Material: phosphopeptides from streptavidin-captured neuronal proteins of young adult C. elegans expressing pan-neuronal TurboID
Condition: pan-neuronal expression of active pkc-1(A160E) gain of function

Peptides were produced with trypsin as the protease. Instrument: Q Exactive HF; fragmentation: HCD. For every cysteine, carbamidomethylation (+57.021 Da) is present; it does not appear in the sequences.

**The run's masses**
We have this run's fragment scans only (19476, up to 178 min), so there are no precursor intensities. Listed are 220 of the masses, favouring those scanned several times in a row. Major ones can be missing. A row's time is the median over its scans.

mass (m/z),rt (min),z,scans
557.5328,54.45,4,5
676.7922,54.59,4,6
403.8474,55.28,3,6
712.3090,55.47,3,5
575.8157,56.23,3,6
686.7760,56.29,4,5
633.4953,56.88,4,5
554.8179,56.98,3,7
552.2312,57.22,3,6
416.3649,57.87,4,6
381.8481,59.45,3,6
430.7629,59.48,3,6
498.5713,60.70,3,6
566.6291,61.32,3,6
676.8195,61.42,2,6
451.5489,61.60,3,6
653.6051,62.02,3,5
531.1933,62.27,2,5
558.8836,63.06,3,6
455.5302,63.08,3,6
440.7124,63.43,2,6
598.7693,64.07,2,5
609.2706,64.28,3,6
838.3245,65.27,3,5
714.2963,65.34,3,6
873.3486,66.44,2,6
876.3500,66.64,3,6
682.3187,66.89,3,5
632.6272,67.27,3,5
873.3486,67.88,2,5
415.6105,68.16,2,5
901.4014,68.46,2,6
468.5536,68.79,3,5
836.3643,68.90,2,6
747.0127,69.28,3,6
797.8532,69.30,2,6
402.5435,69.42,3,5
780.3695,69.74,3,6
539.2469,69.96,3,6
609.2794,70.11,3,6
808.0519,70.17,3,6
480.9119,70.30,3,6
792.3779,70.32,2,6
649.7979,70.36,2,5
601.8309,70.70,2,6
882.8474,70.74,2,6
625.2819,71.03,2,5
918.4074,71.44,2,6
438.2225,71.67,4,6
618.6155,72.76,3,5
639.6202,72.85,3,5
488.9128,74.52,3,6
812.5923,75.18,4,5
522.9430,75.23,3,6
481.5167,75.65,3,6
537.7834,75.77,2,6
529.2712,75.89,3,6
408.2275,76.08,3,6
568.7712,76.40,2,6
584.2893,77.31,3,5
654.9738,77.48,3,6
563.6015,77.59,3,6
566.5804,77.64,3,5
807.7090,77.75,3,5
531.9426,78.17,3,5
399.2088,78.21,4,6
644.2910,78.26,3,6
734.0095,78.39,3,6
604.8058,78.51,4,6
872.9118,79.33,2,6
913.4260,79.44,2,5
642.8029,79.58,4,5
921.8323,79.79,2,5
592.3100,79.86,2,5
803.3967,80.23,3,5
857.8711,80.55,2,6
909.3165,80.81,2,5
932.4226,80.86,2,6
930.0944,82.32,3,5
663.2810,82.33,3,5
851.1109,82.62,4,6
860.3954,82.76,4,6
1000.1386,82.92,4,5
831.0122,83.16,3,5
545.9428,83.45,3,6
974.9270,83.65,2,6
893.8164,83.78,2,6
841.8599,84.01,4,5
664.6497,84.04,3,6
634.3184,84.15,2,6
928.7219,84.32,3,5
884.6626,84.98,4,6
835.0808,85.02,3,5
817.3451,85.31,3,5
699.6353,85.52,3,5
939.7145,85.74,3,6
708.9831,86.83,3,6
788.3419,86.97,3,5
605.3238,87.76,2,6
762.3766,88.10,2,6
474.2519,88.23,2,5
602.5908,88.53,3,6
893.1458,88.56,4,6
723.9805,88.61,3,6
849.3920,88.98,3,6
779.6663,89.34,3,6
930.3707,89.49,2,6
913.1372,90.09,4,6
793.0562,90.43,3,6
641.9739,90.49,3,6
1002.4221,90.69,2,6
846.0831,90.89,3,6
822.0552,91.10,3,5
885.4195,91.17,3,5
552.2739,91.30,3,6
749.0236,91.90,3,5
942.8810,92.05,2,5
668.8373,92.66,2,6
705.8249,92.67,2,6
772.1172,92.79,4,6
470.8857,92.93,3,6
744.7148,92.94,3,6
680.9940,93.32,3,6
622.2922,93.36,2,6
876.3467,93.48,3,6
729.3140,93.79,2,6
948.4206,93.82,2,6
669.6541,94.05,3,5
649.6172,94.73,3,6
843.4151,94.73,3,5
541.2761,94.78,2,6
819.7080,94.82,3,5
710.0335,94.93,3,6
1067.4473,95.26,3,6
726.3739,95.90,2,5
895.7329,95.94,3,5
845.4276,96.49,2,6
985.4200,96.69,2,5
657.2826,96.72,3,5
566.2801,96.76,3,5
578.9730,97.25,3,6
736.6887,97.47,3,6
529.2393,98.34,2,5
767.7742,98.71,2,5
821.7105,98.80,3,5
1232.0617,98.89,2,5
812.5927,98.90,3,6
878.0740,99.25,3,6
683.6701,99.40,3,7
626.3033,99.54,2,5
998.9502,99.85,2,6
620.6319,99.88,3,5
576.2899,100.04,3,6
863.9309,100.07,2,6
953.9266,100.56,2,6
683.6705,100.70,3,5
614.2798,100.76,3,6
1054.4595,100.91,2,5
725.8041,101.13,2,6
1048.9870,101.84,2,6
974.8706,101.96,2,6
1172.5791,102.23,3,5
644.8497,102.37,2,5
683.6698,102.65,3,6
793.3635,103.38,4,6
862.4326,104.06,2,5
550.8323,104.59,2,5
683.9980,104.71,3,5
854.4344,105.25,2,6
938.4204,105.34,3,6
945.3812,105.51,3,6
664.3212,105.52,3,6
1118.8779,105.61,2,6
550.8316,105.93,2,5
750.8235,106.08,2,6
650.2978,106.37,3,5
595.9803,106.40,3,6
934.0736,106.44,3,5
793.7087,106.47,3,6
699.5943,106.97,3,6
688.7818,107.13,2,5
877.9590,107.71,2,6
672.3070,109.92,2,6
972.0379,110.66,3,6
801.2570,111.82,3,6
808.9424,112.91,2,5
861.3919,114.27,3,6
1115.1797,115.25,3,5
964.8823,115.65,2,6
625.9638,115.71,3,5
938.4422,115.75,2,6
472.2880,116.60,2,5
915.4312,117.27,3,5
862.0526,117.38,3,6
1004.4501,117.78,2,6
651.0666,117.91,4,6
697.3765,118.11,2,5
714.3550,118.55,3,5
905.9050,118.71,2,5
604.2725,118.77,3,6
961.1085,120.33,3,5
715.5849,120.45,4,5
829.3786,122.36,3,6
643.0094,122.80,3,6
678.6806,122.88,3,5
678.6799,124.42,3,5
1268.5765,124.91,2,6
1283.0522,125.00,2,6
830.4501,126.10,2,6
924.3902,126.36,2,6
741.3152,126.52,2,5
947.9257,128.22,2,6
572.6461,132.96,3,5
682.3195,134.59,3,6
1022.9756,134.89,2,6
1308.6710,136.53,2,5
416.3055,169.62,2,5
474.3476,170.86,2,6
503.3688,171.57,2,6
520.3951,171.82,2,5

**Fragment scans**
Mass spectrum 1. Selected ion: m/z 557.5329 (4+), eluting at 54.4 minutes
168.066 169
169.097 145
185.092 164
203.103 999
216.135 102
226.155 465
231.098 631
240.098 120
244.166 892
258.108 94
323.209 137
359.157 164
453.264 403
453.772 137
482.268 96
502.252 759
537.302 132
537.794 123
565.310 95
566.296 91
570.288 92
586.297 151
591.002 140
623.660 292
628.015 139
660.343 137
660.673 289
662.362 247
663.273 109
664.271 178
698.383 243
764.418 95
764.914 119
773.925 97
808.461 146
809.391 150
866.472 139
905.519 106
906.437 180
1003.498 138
Identified fragments:
y2 +PK	244.166
y6	809.391
y7 +P	906.437
y8 +P	1003.498
y8 2+	502.252
y10 2+ +PA	586.297
y16 3+	623.660
b2 +TE	231.098
b3 +Q	359.157
y2-H2O	226.155
y5-NH3	664.271
y7-H3PO4	808.461
y8-H3PO4	905.519
y8-H3PO4 2+	453.264
b5-H2O	566.296
b14-H2O 2+	764.914
a2	203.103
internal-PA	169.097
internal-SK	216.135
internal-EQ-H2O	240.098
internal-EQ	258.108
internal-PPK	323.209
internal-PKEQS	570.288
internal-PKEQSK	698.383
Top hit: TEQPKEQSKPAPPKQQT[Phospho]PK, 90%

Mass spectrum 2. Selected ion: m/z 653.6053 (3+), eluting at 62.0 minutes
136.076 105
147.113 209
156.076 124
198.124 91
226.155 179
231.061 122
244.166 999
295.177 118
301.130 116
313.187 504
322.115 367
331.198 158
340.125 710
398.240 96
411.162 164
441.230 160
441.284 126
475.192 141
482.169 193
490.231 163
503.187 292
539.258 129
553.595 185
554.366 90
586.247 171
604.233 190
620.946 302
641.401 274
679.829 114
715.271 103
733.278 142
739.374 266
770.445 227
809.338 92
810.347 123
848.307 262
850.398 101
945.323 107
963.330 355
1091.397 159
Identified fragments:
y1 +K	147.113
y2 +P	244.166
y3 +S[Phospho]	411.162
y4 +K	539.258
y6 +SL	739.374
y13 2+	810.347
y14 3+ +H	586.247
b3 +SDH	340.125
b4 +Y	503.187
b5 +T	604.233
b6 +E	733.278
b7 +D	848.307
b8 +D	963.330
b8 2+	482.169
b9 +Q	1091.397
y2-H2O	226.155
y3-H3PO4	313.187
y4-H3PO4	441.284
y5-H3PO4	554.366
y6-H3PO4	641.401
y7-H3PO4	770.445
y7-H2O	850.398
y8-NH3 2+	490.231
y12-H3PO4 2+	679.829
b3-H2O	322.115
b6-H2O	715.271
b8-H2O	945.323
b14-H3PO4 2+	809.338
a4	475.192
p-H3PO4 3+	620.946
internal-DD	231.061
internal-HY	301.130
imm(Y)	136.076
Top hit: SDHYTEDDQESLKS[Phospho]PK, 99%

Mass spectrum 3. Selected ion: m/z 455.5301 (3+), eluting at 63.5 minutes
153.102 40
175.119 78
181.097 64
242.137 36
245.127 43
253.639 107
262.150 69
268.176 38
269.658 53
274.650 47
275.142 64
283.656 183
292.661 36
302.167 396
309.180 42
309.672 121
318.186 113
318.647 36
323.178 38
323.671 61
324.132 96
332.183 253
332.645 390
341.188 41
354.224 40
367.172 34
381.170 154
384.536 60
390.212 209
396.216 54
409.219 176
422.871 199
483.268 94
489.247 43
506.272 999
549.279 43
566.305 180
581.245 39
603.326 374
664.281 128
Identified fragments:
y1 +R	175.119
y2 +S	262.150
y3 +F	409.219
y4 +P	506.272
y4 2+	253.639
y5 +P	603.326
y5 2+	302.167
b4	581.245
y2-NH3	245.127
y4-NH3	489.247
b2-NH3	268.176
b3-H3PO4	354.224
b4-H3PO4	483.268
b4-H3PO4 2+	242.137
b5-H3PO4	664.281
b5-H3PO4 2+	332.645
b6-H3PO4 2+	381.170
p-H3PO4 3+	422.871
Top hit: KRS[Phospho]ET[Phospho]PPFSR, 99%

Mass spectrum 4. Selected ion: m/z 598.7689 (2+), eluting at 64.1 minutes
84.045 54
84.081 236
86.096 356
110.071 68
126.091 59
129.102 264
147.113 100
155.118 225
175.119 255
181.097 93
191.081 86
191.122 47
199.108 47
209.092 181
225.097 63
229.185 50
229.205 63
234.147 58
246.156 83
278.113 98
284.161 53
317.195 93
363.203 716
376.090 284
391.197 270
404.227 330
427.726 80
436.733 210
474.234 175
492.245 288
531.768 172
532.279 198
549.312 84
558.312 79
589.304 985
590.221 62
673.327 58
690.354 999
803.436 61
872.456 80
Identified fragments:
y1 +R	175.119
y2 +A	246.156
y3 +A	317.195
y4 +S	404.227
y5 +Q	532.279
y6 +G	589.304
y7 +T	690.354
y8 +L	803.436
y7-NH3	673.327
y9-H3PO4	872.456
y9-H3PO4 2+	436.733
b2-H2O	209.092
b3-H2O	376.090
b5-H2O	590.221
a2	199.108
imm(E-H2O)	84.045
imm(L/I)	86.096
Top hit: EPS[Phospho]LTGQSAAR, 99%

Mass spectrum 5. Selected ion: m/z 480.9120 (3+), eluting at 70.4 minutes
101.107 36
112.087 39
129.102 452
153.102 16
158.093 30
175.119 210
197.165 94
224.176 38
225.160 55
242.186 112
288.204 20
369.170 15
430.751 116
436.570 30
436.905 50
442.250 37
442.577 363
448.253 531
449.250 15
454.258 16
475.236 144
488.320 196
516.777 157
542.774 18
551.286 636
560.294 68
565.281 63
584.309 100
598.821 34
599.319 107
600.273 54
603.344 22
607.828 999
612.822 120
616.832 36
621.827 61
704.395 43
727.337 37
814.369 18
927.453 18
Identified fragments:
y1 +R	175.119
y2 +I	288.204
y4 +SL	488.320
y5 +D	603.344
y6 +T	704.395
y7 2+ +R	430.751
y9 2+ +GD	516.777
y10 2+ +S[Phospho]	600.273
b2 +KL	242.186
b6 2+	369.170
y1-NH3	158.093
y10-H3PO4 2+	551.286
y11-H3PO4 2+	607.828
b2-H2O	224.176
b2-NH3	225.160
a1	101.107
p-H3PO4 3+	448.253
p-NH3 3+	475.236
imm(R-NH3)	112.087
Top hit: KLS[Phospho]GDRTDSLIR, 99%

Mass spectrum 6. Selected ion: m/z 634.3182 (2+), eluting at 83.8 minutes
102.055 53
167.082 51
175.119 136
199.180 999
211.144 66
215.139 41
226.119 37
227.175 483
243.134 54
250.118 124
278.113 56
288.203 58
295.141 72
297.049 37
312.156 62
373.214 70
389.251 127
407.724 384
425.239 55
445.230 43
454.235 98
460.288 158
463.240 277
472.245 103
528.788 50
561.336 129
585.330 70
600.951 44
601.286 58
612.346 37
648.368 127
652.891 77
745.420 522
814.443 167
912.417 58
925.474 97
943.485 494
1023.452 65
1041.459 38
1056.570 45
Identified fragments:
y1 +R	175.119
y2 +L	288.203
y3 +T	389.251
y4 +A	460.288
y5 +T	561.336
y6 +S	648.368
y7 +P	745.420
y7 2+	373.214
y8 +S[Phospho]	912.417
y9 +E	1041.459
b2 +LL	227.175
y8-H3PO4	814.443
y8-H3PO4 2+	407.724
y9-H3PO4	943.485
y9-H2O	1023.452
y9-H3PO4 2+	472.245
y10-H3PO4	1056.570
y10-H3PO4 2+	528.788
b4-H3PO4	425.239
a2	199.180
p-H3PO4 2+	585.330
internal-TL	215.139
internal-LE	243.134
internal-ES[Phospho]	297.049
imm(E)	102.055
Top hit: LLES[Phospho]PSTATLR, 99%

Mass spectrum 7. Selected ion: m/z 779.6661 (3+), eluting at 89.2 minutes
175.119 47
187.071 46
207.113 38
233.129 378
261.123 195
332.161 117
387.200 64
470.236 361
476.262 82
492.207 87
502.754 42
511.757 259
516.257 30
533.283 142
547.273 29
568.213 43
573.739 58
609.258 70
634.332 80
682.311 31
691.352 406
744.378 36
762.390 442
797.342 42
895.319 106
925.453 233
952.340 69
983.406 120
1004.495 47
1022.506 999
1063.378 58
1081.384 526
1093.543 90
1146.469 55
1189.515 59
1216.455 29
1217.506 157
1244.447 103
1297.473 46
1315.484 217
Identified fragments:
y1 +R	175.119
y4 +PGF	476.262
y5 +G	533.283
y6 +T	634.332
y7 +G	691.352
y8 +A	762.390
y9 +Y	925.453
y10 +P	1022.506
y10 2+	511.757
y11 +A	1093.543
y11 2+	547.273
b3 +RTE	387.200
b4 +T[Phospho]	568.213
b7 +PDD	895.319
b8 +G	952.340
b9 +E	1081.384
b10 +Y	1244.447
b11 +A	1315.484
y5-NH3	516.257
y8-H2O	744.378
y10-H2O	1004.495
y10-H2O 2+	502.754
b4-H3PO4	470.236
b6-H3PO4	682.311
b7-H3PO4	797.342
b9-H3PO4	983.406
b9-H2O	1063.378
b9-H3PO4 2+	492.207
b10-H3PO4	1146.469
b10-H3PO4 2+	573.739
b11-H3PO4	1217.506
b11-H2O	1297.473
b11-H3PO4 2+	609.258
a10	1216.455
internal-GE	187.071
internal-PY-CO	233.129
internal-PY	261.123
internal-YAP	332.161
Top hit: RTET[Phospho]PDDGEYAPYAGTGPGFR, 95%

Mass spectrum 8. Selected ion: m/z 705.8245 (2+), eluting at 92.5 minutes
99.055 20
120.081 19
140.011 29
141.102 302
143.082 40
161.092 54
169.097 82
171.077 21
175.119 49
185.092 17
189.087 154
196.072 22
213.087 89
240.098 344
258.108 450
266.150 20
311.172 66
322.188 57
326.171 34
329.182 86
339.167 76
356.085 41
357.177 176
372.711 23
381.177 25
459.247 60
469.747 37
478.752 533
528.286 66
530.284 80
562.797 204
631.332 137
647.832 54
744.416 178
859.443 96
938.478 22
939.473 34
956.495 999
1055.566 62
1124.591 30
Identified fragments:
y1 +R	175.119
y2 +F	322.188
y3 +H	459.247
y4 +A	530.284
y5 +T	631.332
y6 +L	744.416
y6 2+	372.711
y7 +D	859.443
y8 +P	956.495
y8 2+	478.752
y9 +V	1055.566
y9 2+	528.286
b2 +TS	189.087
b3 +S[Phospho]	356.085
y8-H2O	938.478
y8-NH3	939.473
y8-H2O 2+	469.747
y10-H3PO4	1124.591
y10-H3PO4 2+	562.797
b2-H2O	171.077
b3-H3PO4	258.108
b4-H3PO4	357.177
a2	161.092
internal-PD-CO	185.092
internal-PD	213.087
internal-PDL	326.171
imm(F)	120.081
Top hit: TSS[Phospho]VPDLTAHFR, 99%

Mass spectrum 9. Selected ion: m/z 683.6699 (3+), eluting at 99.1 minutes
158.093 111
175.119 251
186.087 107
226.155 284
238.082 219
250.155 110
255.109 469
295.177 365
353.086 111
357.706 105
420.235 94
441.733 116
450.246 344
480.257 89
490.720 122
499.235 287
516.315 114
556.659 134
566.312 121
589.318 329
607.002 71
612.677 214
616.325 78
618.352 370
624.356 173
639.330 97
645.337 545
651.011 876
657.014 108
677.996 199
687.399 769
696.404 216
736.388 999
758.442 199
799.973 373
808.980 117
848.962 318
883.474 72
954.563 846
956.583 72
Identified fragments:
y1 +R	175.119
y4 +VLE	516.315
y6 +LE	758.442
y8 +PV	954.563
y10 2+ +RS[Phospho]	639.330
y12 2+ +PP	736.388
y14 2+ +PK	848.962
y14 3+	566.312
b2 +NA	186.087
b3 +S[Phospho]	353.086
y12-H3PO4 2+	687.399
y14-H3PO4 2+	799.973
y15-H3PO4 2+	883.474
b3-H3PO4	255.109
b5-H3PO4	480.257
b9-H3PO4 2+	499.235
a2	158.093
p-H3PO4 3+	651.011
p-NH3 3+	677.996
internal-PK	226.155
Top hit: NAS[Phospho]PKPPRS[Phospho]PVLEVLER, 99%

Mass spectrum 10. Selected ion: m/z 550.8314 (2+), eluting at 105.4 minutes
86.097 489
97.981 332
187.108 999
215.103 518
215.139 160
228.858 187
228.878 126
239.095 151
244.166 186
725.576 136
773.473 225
Identified fragments:
y2 +PK	244.166
y7	773.473
b2 +DV	215.103
a2	187.108
internal-LT	215.139
imm(L/I)	86.097
Top hit: DVLTITLTPK, 90%

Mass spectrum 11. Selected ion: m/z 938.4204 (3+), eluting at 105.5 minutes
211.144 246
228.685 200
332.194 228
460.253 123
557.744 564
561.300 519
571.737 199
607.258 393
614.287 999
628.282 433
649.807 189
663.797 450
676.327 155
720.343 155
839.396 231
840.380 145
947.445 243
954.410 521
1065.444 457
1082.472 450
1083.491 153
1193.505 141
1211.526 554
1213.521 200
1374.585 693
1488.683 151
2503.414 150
Identified fragments:
y3 +GQK	332.194
y4 +Q	460.253
y5 +T	561.300
y6 +D	676.327
y7 +Y	839.396
y8 +D	954.410
y9 +Q	1082.472
y10 +E	1211.526
y11 +Y	1374.585
b2 +IP	211.144
b9 2+	571.737
b10 2+ +L	628.282
b11 2+ +A	663.797
b12 2+ +L	720.343
y9-NH3	1065.444
y10-H2O	1193.505
b8-H3PO4	947.445
Top hit: IPLCEQHS[Phospho]PLALYEQDYDTQGQK, 99%

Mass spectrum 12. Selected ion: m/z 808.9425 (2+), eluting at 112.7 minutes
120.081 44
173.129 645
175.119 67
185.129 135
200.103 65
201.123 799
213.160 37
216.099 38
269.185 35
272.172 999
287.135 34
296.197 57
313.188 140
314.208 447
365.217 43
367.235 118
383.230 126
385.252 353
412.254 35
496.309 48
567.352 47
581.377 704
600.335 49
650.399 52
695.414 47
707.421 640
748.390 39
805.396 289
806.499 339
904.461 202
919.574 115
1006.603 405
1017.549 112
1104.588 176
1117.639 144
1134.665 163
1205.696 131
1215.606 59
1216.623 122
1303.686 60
Identified fragments:
y1 +R	175.119
y2 +P	272.172
y5 +PVL	581.377
y7 +GS[Phospho]	805.396
y8 +V	904.461
y9 +L	1017.549
y10 +S	1104.588
y12 +AQ	1303.686
b2 +TV	201.123
b3 +L	314.208
b6 +AQS	600.335
y6-H3PO4	650.399
y7-H3PO4	707.421
y9-H3PO4	919.574
y10-H3PO4	1006.603
y12-H3PO4	1205.696
b3-H2O	296.197
b4-H2O	367.235
b7-H2O	695.414
b12-NH3	1215.606
a2	173.129
internal-LA	185.129
internal-AQ	200.103
internal-VL	213.160
internal-QS	216.099
internal-AQS	287.135
internal-LAQ	313.188
internal-VLAQ	412.254
Top hit: TVLAQSLVGS[Phospho]PVLPR, 99%

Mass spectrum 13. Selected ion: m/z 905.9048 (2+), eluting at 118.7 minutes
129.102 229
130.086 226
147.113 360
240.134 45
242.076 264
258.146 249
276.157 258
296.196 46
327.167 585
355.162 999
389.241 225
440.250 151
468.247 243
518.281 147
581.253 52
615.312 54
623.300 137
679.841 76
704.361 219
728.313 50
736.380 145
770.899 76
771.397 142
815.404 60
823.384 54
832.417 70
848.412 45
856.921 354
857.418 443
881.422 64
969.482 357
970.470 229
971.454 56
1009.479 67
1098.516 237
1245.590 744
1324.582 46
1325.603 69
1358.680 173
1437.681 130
Identified fragments:
y1 +K	147.113
y2 +E	276.157
y3 +L	389.241
y4 +E	518.281
y5 +W	704.361
y6 +Q	832.417
y7 +H	969.482
y8 +E	1098.516
y9 +F	1245.590
y9 2+	623.300
y10 +I	1358.680
y10 2+	679.841
y11 2+ +L	736.380
y1-H2O	129.102
y1-NH3	130.086
y2-H2O	258.146
y6-NH3	815.404
y12-H3PO4 2+	770.899
b3-H3PO4	242.076
b4-H3PO4	355.162
b5-H3PO4	468.247
b6-H3PO4	615.312
b8-H3PO4	881.422
b9-H3PO4	1009.479
b11-H3PO4	1324.582
b12-H3PO4	1437.681
p-H3PO4 2+	856.921
y12-H3PO4 2+ iso1	771.397
p-H3PO4 2+ iso1	857.418
Top hit: GDS[Phospho]LIFEHQWELEK, 99%

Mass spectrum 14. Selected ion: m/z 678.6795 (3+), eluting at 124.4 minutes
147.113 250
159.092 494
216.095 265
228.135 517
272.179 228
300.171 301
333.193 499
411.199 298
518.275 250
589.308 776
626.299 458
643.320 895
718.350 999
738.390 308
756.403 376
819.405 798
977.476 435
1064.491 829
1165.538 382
Identified fragments:
y1 +K	147.113
y2 +W	333.193
y4 +NA	518.275
y5 +A	589.308
y6 +E	718.350
y7 +T	819.405
y9 +GT	977.476
y10 +S	1064.491
y11 +T	1165.538
b2 +IN	228.135
b5 +TQW	643.320
b6 +L	756.403
b5-NH3	626.299
b6-H2O	738.390
internal-WL	300.171
imm(W)	159.092
Top hit: INTQWLLTSGTTEANAWK, 99%

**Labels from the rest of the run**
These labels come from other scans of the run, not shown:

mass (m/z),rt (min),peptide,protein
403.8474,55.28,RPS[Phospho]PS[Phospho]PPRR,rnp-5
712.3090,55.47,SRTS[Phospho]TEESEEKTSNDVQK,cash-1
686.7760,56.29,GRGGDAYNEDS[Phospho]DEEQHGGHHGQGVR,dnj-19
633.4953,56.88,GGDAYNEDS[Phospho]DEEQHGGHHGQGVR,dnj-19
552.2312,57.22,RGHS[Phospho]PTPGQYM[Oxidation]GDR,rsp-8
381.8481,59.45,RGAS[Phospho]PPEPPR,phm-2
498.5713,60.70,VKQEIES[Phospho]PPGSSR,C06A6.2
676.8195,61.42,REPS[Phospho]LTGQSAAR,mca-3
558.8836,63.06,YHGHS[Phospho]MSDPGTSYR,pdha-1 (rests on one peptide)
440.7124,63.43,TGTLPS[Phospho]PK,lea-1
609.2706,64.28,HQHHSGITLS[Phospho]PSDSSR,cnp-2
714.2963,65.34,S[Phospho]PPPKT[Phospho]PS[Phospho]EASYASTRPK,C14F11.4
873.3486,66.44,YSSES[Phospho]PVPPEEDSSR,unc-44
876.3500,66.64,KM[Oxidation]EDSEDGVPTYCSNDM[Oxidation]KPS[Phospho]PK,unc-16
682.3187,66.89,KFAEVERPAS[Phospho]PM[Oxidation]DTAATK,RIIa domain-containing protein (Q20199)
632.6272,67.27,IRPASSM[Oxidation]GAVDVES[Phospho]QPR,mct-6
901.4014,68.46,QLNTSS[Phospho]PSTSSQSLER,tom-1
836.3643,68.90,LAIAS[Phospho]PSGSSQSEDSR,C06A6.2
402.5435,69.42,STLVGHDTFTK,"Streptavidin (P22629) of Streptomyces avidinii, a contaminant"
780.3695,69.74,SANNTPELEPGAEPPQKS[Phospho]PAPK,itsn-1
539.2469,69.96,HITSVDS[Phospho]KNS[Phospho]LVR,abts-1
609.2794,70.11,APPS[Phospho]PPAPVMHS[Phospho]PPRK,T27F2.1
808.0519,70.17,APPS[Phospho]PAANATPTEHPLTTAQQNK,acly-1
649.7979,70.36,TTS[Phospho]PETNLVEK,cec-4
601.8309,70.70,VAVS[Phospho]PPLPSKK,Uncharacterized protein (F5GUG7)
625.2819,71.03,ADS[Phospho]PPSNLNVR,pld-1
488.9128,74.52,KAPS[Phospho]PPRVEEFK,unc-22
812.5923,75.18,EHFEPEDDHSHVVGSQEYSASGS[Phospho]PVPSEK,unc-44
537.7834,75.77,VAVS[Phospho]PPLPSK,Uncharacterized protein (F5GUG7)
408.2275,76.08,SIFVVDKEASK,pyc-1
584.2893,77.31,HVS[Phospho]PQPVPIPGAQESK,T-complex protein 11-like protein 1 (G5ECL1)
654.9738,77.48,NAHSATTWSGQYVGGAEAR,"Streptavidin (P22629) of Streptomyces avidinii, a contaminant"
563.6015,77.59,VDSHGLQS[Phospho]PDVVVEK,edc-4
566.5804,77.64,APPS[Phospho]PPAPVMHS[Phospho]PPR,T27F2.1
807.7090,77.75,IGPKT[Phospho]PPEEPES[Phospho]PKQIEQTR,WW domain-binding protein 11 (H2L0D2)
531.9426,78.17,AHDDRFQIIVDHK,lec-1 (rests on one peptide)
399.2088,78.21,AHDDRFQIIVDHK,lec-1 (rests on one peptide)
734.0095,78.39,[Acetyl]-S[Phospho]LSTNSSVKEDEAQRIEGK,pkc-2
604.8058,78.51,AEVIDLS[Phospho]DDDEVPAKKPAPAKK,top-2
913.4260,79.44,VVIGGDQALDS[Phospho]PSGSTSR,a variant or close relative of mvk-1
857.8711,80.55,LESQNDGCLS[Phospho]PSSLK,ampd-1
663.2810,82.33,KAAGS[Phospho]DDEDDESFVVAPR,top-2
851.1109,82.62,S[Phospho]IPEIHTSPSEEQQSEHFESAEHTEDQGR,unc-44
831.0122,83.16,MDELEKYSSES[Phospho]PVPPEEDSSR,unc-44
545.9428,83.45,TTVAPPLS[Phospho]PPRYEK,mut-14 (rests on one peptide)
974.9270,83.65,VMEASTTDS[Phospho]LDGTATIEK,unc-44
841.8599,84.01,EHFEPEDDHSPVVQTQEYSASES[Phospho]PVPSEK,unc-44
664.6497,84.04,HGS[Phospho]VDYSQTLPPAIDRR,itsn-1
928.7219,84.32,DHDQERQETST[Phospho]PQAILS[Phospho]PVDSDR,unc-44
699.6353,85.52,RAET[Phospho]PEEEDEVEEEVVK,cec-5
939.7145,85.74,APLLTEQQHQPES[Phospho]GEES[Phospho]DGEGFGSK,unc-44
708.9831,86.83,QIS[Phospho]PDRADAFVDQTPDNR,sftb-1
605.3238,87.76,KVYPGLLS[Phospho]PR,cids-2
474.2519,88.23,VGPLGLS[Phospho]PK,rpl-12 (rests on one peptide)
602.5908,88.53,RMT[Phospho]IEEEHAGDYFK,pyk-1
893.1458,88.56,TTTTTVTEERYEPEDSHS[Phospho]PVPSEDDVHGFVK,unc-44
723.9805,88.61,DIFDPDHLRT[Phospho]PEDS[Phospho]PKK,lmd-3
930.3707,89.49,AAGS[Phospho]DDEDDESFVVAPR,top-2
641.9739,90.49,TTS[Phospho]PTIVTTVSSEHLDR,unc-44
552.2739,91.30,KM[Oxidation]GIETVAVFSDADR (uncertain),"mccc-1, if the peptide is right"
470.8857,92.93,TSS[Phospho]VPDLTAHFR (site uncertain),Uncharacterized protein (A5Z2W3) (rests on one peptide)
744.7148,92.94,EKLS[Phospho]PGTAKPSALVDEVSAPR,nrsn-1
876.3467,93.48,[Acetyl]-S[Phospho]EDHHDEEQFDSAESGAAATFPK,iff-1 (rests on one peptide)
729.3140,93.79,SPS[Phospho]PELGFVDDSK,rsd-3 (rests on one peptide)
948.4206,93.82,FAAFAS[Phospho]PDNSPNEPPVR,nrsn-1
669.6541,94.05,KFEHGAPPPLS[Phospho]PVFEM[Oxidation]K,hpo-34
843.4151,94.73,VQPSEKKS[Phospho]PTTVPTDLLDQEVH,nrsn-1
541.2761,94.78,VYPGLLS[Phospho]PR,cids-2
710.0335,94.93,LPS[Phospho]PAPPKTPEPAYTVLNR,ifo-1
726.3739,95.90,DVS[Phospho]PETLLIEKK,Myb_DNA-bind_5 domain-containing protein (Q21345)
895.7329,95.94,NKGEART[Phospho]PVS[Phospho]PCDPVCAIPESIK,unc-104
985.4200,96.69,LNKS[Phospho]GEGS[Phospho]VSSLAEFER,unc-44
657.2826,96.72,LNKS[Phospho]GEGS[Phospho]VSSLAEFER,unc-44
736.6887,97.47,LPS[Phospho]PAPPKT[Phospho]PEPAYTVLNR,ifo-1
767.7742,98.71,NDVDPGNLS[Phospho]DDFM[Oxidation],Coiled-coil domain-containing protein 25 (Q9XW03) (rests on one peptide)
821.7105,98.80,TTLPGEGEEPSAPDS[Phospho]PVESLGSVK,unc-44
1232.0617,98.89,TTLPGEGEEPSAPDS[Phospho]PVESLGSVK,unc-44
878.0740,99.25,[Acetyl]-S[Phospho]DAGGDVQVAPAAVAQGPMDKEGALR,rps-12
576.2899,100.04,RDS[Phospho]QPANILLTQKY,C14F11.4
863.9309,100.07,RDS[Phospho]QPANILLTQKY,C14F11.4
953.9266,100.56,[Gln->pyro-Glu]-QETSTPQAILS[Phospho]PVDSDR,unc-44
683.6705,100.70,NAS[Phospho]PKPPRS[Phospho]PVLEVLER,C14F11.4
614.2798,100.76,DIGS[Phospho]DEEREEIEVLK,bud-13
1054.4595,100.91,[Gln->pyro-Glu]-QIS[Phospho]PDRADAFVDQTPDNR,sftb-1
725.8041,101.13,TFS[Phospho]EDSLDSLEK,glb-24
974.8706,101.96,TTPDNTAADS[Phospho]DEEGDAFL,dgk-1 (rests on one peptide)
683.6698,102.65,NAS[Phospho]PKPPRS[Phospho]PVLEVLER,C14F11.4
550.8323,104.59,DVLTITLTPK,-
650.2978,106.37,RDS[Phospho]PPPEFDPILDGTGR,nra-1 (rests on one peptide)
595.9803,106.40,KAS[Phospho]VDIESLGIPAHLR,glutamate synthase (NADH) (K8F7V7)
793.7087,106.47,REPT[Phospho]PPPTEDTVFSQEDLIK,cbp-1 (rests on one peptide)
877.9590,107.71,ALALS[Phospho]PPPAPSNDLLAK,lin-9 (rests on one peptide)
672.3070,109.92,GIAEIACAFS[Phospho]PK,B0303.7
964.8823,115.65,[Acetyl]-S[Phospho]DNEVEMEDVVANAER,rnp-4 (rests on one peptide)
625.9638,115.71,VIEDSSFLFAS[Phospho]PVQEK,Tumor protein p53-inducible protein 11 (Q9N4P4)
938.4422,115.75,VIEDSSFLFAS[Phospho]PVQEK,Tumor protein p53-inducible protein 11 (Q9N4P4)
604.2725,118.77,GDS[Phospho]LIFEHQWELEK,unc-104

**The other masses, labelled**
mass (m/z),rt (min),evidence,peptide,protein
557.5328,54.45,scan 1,TEQPKEQSKPAPPKQQT[Phospho]PK,gtbp-1
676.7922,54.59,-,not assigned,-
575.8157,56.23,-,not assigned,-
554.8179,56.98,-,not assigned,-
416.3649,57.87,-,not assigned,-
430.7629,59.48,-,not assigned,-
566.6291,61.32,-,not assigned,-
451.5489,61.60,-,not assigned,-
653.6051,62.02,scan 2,SDHYTEDDQESLKS[Phospho]PK,unc-44
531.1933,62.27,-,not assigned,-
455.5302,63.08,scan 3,KRS[Phospho]ET[Phospho]PPFSR,acin-1
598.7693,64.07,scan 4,EPS[Phospho]LTGQSAAR,mca-3
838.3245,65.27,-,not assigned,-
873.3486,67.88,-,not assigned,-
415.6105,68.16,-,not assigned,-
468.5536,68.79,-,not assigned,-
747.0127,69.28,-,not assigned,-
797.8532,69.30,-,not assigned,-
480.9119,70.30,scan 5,KLS[Phospho]GDRTDSLIR,lin-10
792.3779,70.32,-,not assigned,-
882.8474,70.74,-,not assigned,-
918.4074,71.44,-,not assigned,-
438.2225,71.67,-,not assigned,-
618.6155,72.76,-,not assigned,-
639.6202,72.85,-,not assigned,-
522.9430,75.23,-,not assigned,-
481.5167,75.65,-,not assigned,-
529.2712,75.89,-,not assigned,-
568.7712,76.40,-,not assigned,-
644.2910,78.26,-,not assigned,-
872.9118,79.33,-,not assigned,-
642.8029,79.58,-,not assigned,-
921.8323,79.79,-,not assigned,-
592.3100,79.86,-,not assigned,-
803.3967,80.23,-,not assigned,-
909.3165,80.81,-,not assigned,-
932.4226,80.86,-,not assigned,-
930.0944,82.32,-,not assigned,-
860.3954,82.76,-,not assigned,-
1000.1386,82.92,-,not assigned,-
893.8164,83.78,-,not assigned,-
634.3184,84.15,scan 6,LLES[Phospho]PSTATLR,arrd-25
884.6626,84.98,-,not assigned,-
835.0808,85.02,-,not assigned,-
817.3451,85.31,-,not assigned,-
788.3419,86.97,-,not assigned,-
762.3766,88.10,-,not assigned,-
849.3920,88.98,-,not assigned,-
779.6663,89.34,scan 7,RTET[Phospho]PDDGEYAPYAGTGPGFR,cab-1
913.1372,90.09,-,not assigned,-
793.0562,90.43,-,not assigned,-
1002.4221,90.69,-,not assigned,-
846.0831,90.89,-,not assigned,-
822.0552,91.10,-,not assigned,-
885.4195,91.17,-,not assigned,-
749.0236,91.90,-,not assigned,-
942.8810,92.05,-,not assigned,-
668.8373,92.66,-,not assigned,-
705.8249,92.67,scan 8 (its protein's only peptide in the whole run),TSS[Phospho]VPDLTAHFR,Uncharacterized protein (A5Z2W3) (rests on one peptide)
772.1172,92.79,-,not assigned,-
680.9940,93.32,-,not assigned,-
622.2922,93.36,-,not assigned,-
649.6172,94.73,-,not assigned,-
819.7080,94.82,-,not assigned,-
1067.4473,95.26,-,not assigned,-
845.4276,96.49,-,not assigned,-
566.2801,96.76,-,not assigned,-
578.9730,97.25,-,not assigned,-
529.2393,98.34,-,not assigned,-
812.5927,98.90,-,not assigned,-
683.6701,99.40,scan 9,NAS[Phospho]PKPPRS[Phospho]PVLEVLER,C14F11.4
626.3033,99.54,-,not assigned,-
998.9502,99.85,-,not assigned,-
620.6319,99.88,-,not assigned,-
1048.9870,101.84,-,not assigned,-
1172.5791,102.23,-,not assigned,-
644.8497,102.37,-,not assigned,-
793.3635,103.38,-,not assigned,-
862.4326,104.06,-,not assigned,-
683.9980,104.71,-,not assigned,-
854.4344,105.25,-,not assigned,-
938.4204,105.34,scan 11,IPLCEQHS[Phospho]PLALYEQDYDTQGQK,kcc-2
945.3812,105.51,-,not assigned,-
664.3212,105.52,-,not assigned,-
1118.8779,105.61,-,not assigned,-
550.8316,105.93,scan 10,DVLTITLTPK,-
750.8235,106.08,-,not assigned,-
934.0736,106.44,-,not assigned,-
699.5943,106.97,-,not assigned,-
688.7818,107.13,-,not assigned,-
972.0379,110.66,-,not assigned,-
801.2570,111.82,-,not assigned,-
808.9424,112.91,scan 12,TVLAQSLVGS[Phospho]PVLPR,syd-1
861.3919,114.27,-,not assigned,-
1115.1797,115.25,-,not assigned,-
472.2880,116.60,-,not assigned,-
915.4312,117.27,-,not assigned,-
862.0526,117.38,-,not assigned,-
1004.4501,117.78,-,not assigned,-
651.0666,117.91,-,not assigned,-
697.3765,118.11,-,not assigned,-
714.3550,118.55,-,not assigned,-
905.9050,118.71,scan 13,GDS[Phospho]LIFEHQWELEK,unc-104
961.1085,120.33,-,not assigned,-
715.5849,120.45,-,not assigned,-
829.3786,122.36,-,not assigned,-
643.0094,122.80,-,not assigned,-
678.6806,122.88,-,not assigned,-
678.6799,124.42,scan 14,INTQWLLTSGTTEANAWK,"Streptavidin (P22629) of Streptomyces avidinii, a contaminant"
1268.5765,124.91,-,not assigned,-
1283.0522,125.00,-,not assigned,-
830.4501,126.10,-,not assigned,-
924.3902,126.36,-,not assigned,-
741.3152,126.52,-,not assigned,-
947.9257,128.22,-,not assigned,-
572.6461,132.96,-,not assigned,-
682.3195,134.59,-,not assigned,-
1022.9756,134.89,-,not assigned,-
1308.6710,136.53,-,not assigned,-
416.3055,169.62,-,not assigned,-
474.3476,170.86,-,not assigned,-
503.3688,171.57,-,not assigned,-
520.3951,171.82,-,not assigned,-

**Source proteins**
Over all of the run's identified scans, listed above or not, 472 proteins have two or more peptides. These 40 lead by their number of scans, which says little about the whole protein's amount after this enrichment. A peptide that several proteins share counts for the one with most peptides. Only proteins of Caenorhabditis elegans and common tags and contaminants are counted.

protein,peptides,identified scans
"AO13 ankyrin (unc-44, Q17343)",114,626
"Calcineurin-interacting protein 2 (cnp-2, Q9U2D6)",33,165
"Propionyl-CoA carboxylase alpha chain, mitochondrial (pcca-1, Q19842)",28,111
"AIP3 domain-containing protein (C14F11.4, B3WFT8)",13,103
"Large ribosomal subunit protein uL10 (rplp-0, Q93572)",2,93
"Protein clarinet (cla-1, W6RTA4)",23,68
"JNK-interacting protein (unc-16, P34609)",8,68
"RAVE complex protein Rav1 C-terminal domain-containing protein (rbc-1, A0A4V0IKJ4)",12,63
"Pyruvate carboxylase 1 (pyc-1, O17732)",22,60
"Moesin/ezrin/radixin homolog 1 (frm-1, G5EEG8)",22,57
"Small ribosomal subunit protein eS12 (rps-12, P49196)",2,57
"Kinesin-like protein unc-104 (unc-104, P23678)",14,49
"Intersectin-1 (itsn-1, A0A0K3AS36)",10,49
"Methylcrotonoyl-CoA carboxylase subunit alpha, mitochondrial (mccc-1, O45430)",21,48
"Intermediate Filament Organize (ifo-1, Q20330)",12,47
"Transmembrane protein (nrsn-1, O61906)",5,44
"Oxidation resistance protein 1 (lmd-3, H2L003)",12,40
"Nucleolar protein 16 (CELE_F49E2.5, A0A4V0IKJ7)",11,40
"Streptavidin (P22629, Streptomyces avidinii), a common contaminant",6,37
"High mobility group protein hmg-12 (hmg-12, G5EDQ2)",15,36
"DNA topoisomerase 2 top-2 (top-2, Q23670)",6,36
"Plant Late Embryo Abundant (LEA) related (lea-1, H2FLL1)",12,33
"Serine-rich adhesin for platelets (CELE_H11E01.3, A0A5E4LZG5)",11,33
"Uncharacterized protein T27F2.1 (T27F2.1, Q22836)",2,33
"RIIa domain-containing protein (CELE_F39H12.3, Q20199)",5,32
"Protein kinase domain-containing protein (hpo-34, Q93637)",9,29
"Pyruvate kinase (pyk-1, O17836)",2,28
"GSKIP domain-containing protein (C06A12.3, Q9XU41)",3,27
"Chromo domain-containing protein (cec-5, Q19973)",10,26
"Major facilitator superfamily (MFS) profile domain-containing protein (mct-6, O17328)",6,26
"SAP domain-containing protein (acin-1, P91156)",6,25
"Hyaluronan/mRNA-binding protein domain-containing protein (vig-1, H2KYR1)",10,24
"Anion exchange protein (abts-1, B3WFV9)",8,24
"Striatin N-terminal domain-containing protein (cash-1, G5EE12)",7,24
"Prion-like (glutamine/asparagine-rich) domain bearing protein pqn-59 (pqn-59, O61708)",5,24
"Uncharacterized protein F15G9.1 (F15G9.1, Q10033)",6,23
"Trypsin (P00761, Sus scrofa), a common contaminant",5,23
"Major facilitator superfamily (MFS) profile domain-containing protein (mct-3, Q93896)",5,23
"Uncharacterized protein F13E6.1 (F13E6.1, P55326)",4,23
"Myb_DNA-bind_5 domain-containing protein (CELE_K08E7.6, Q21345)",4,23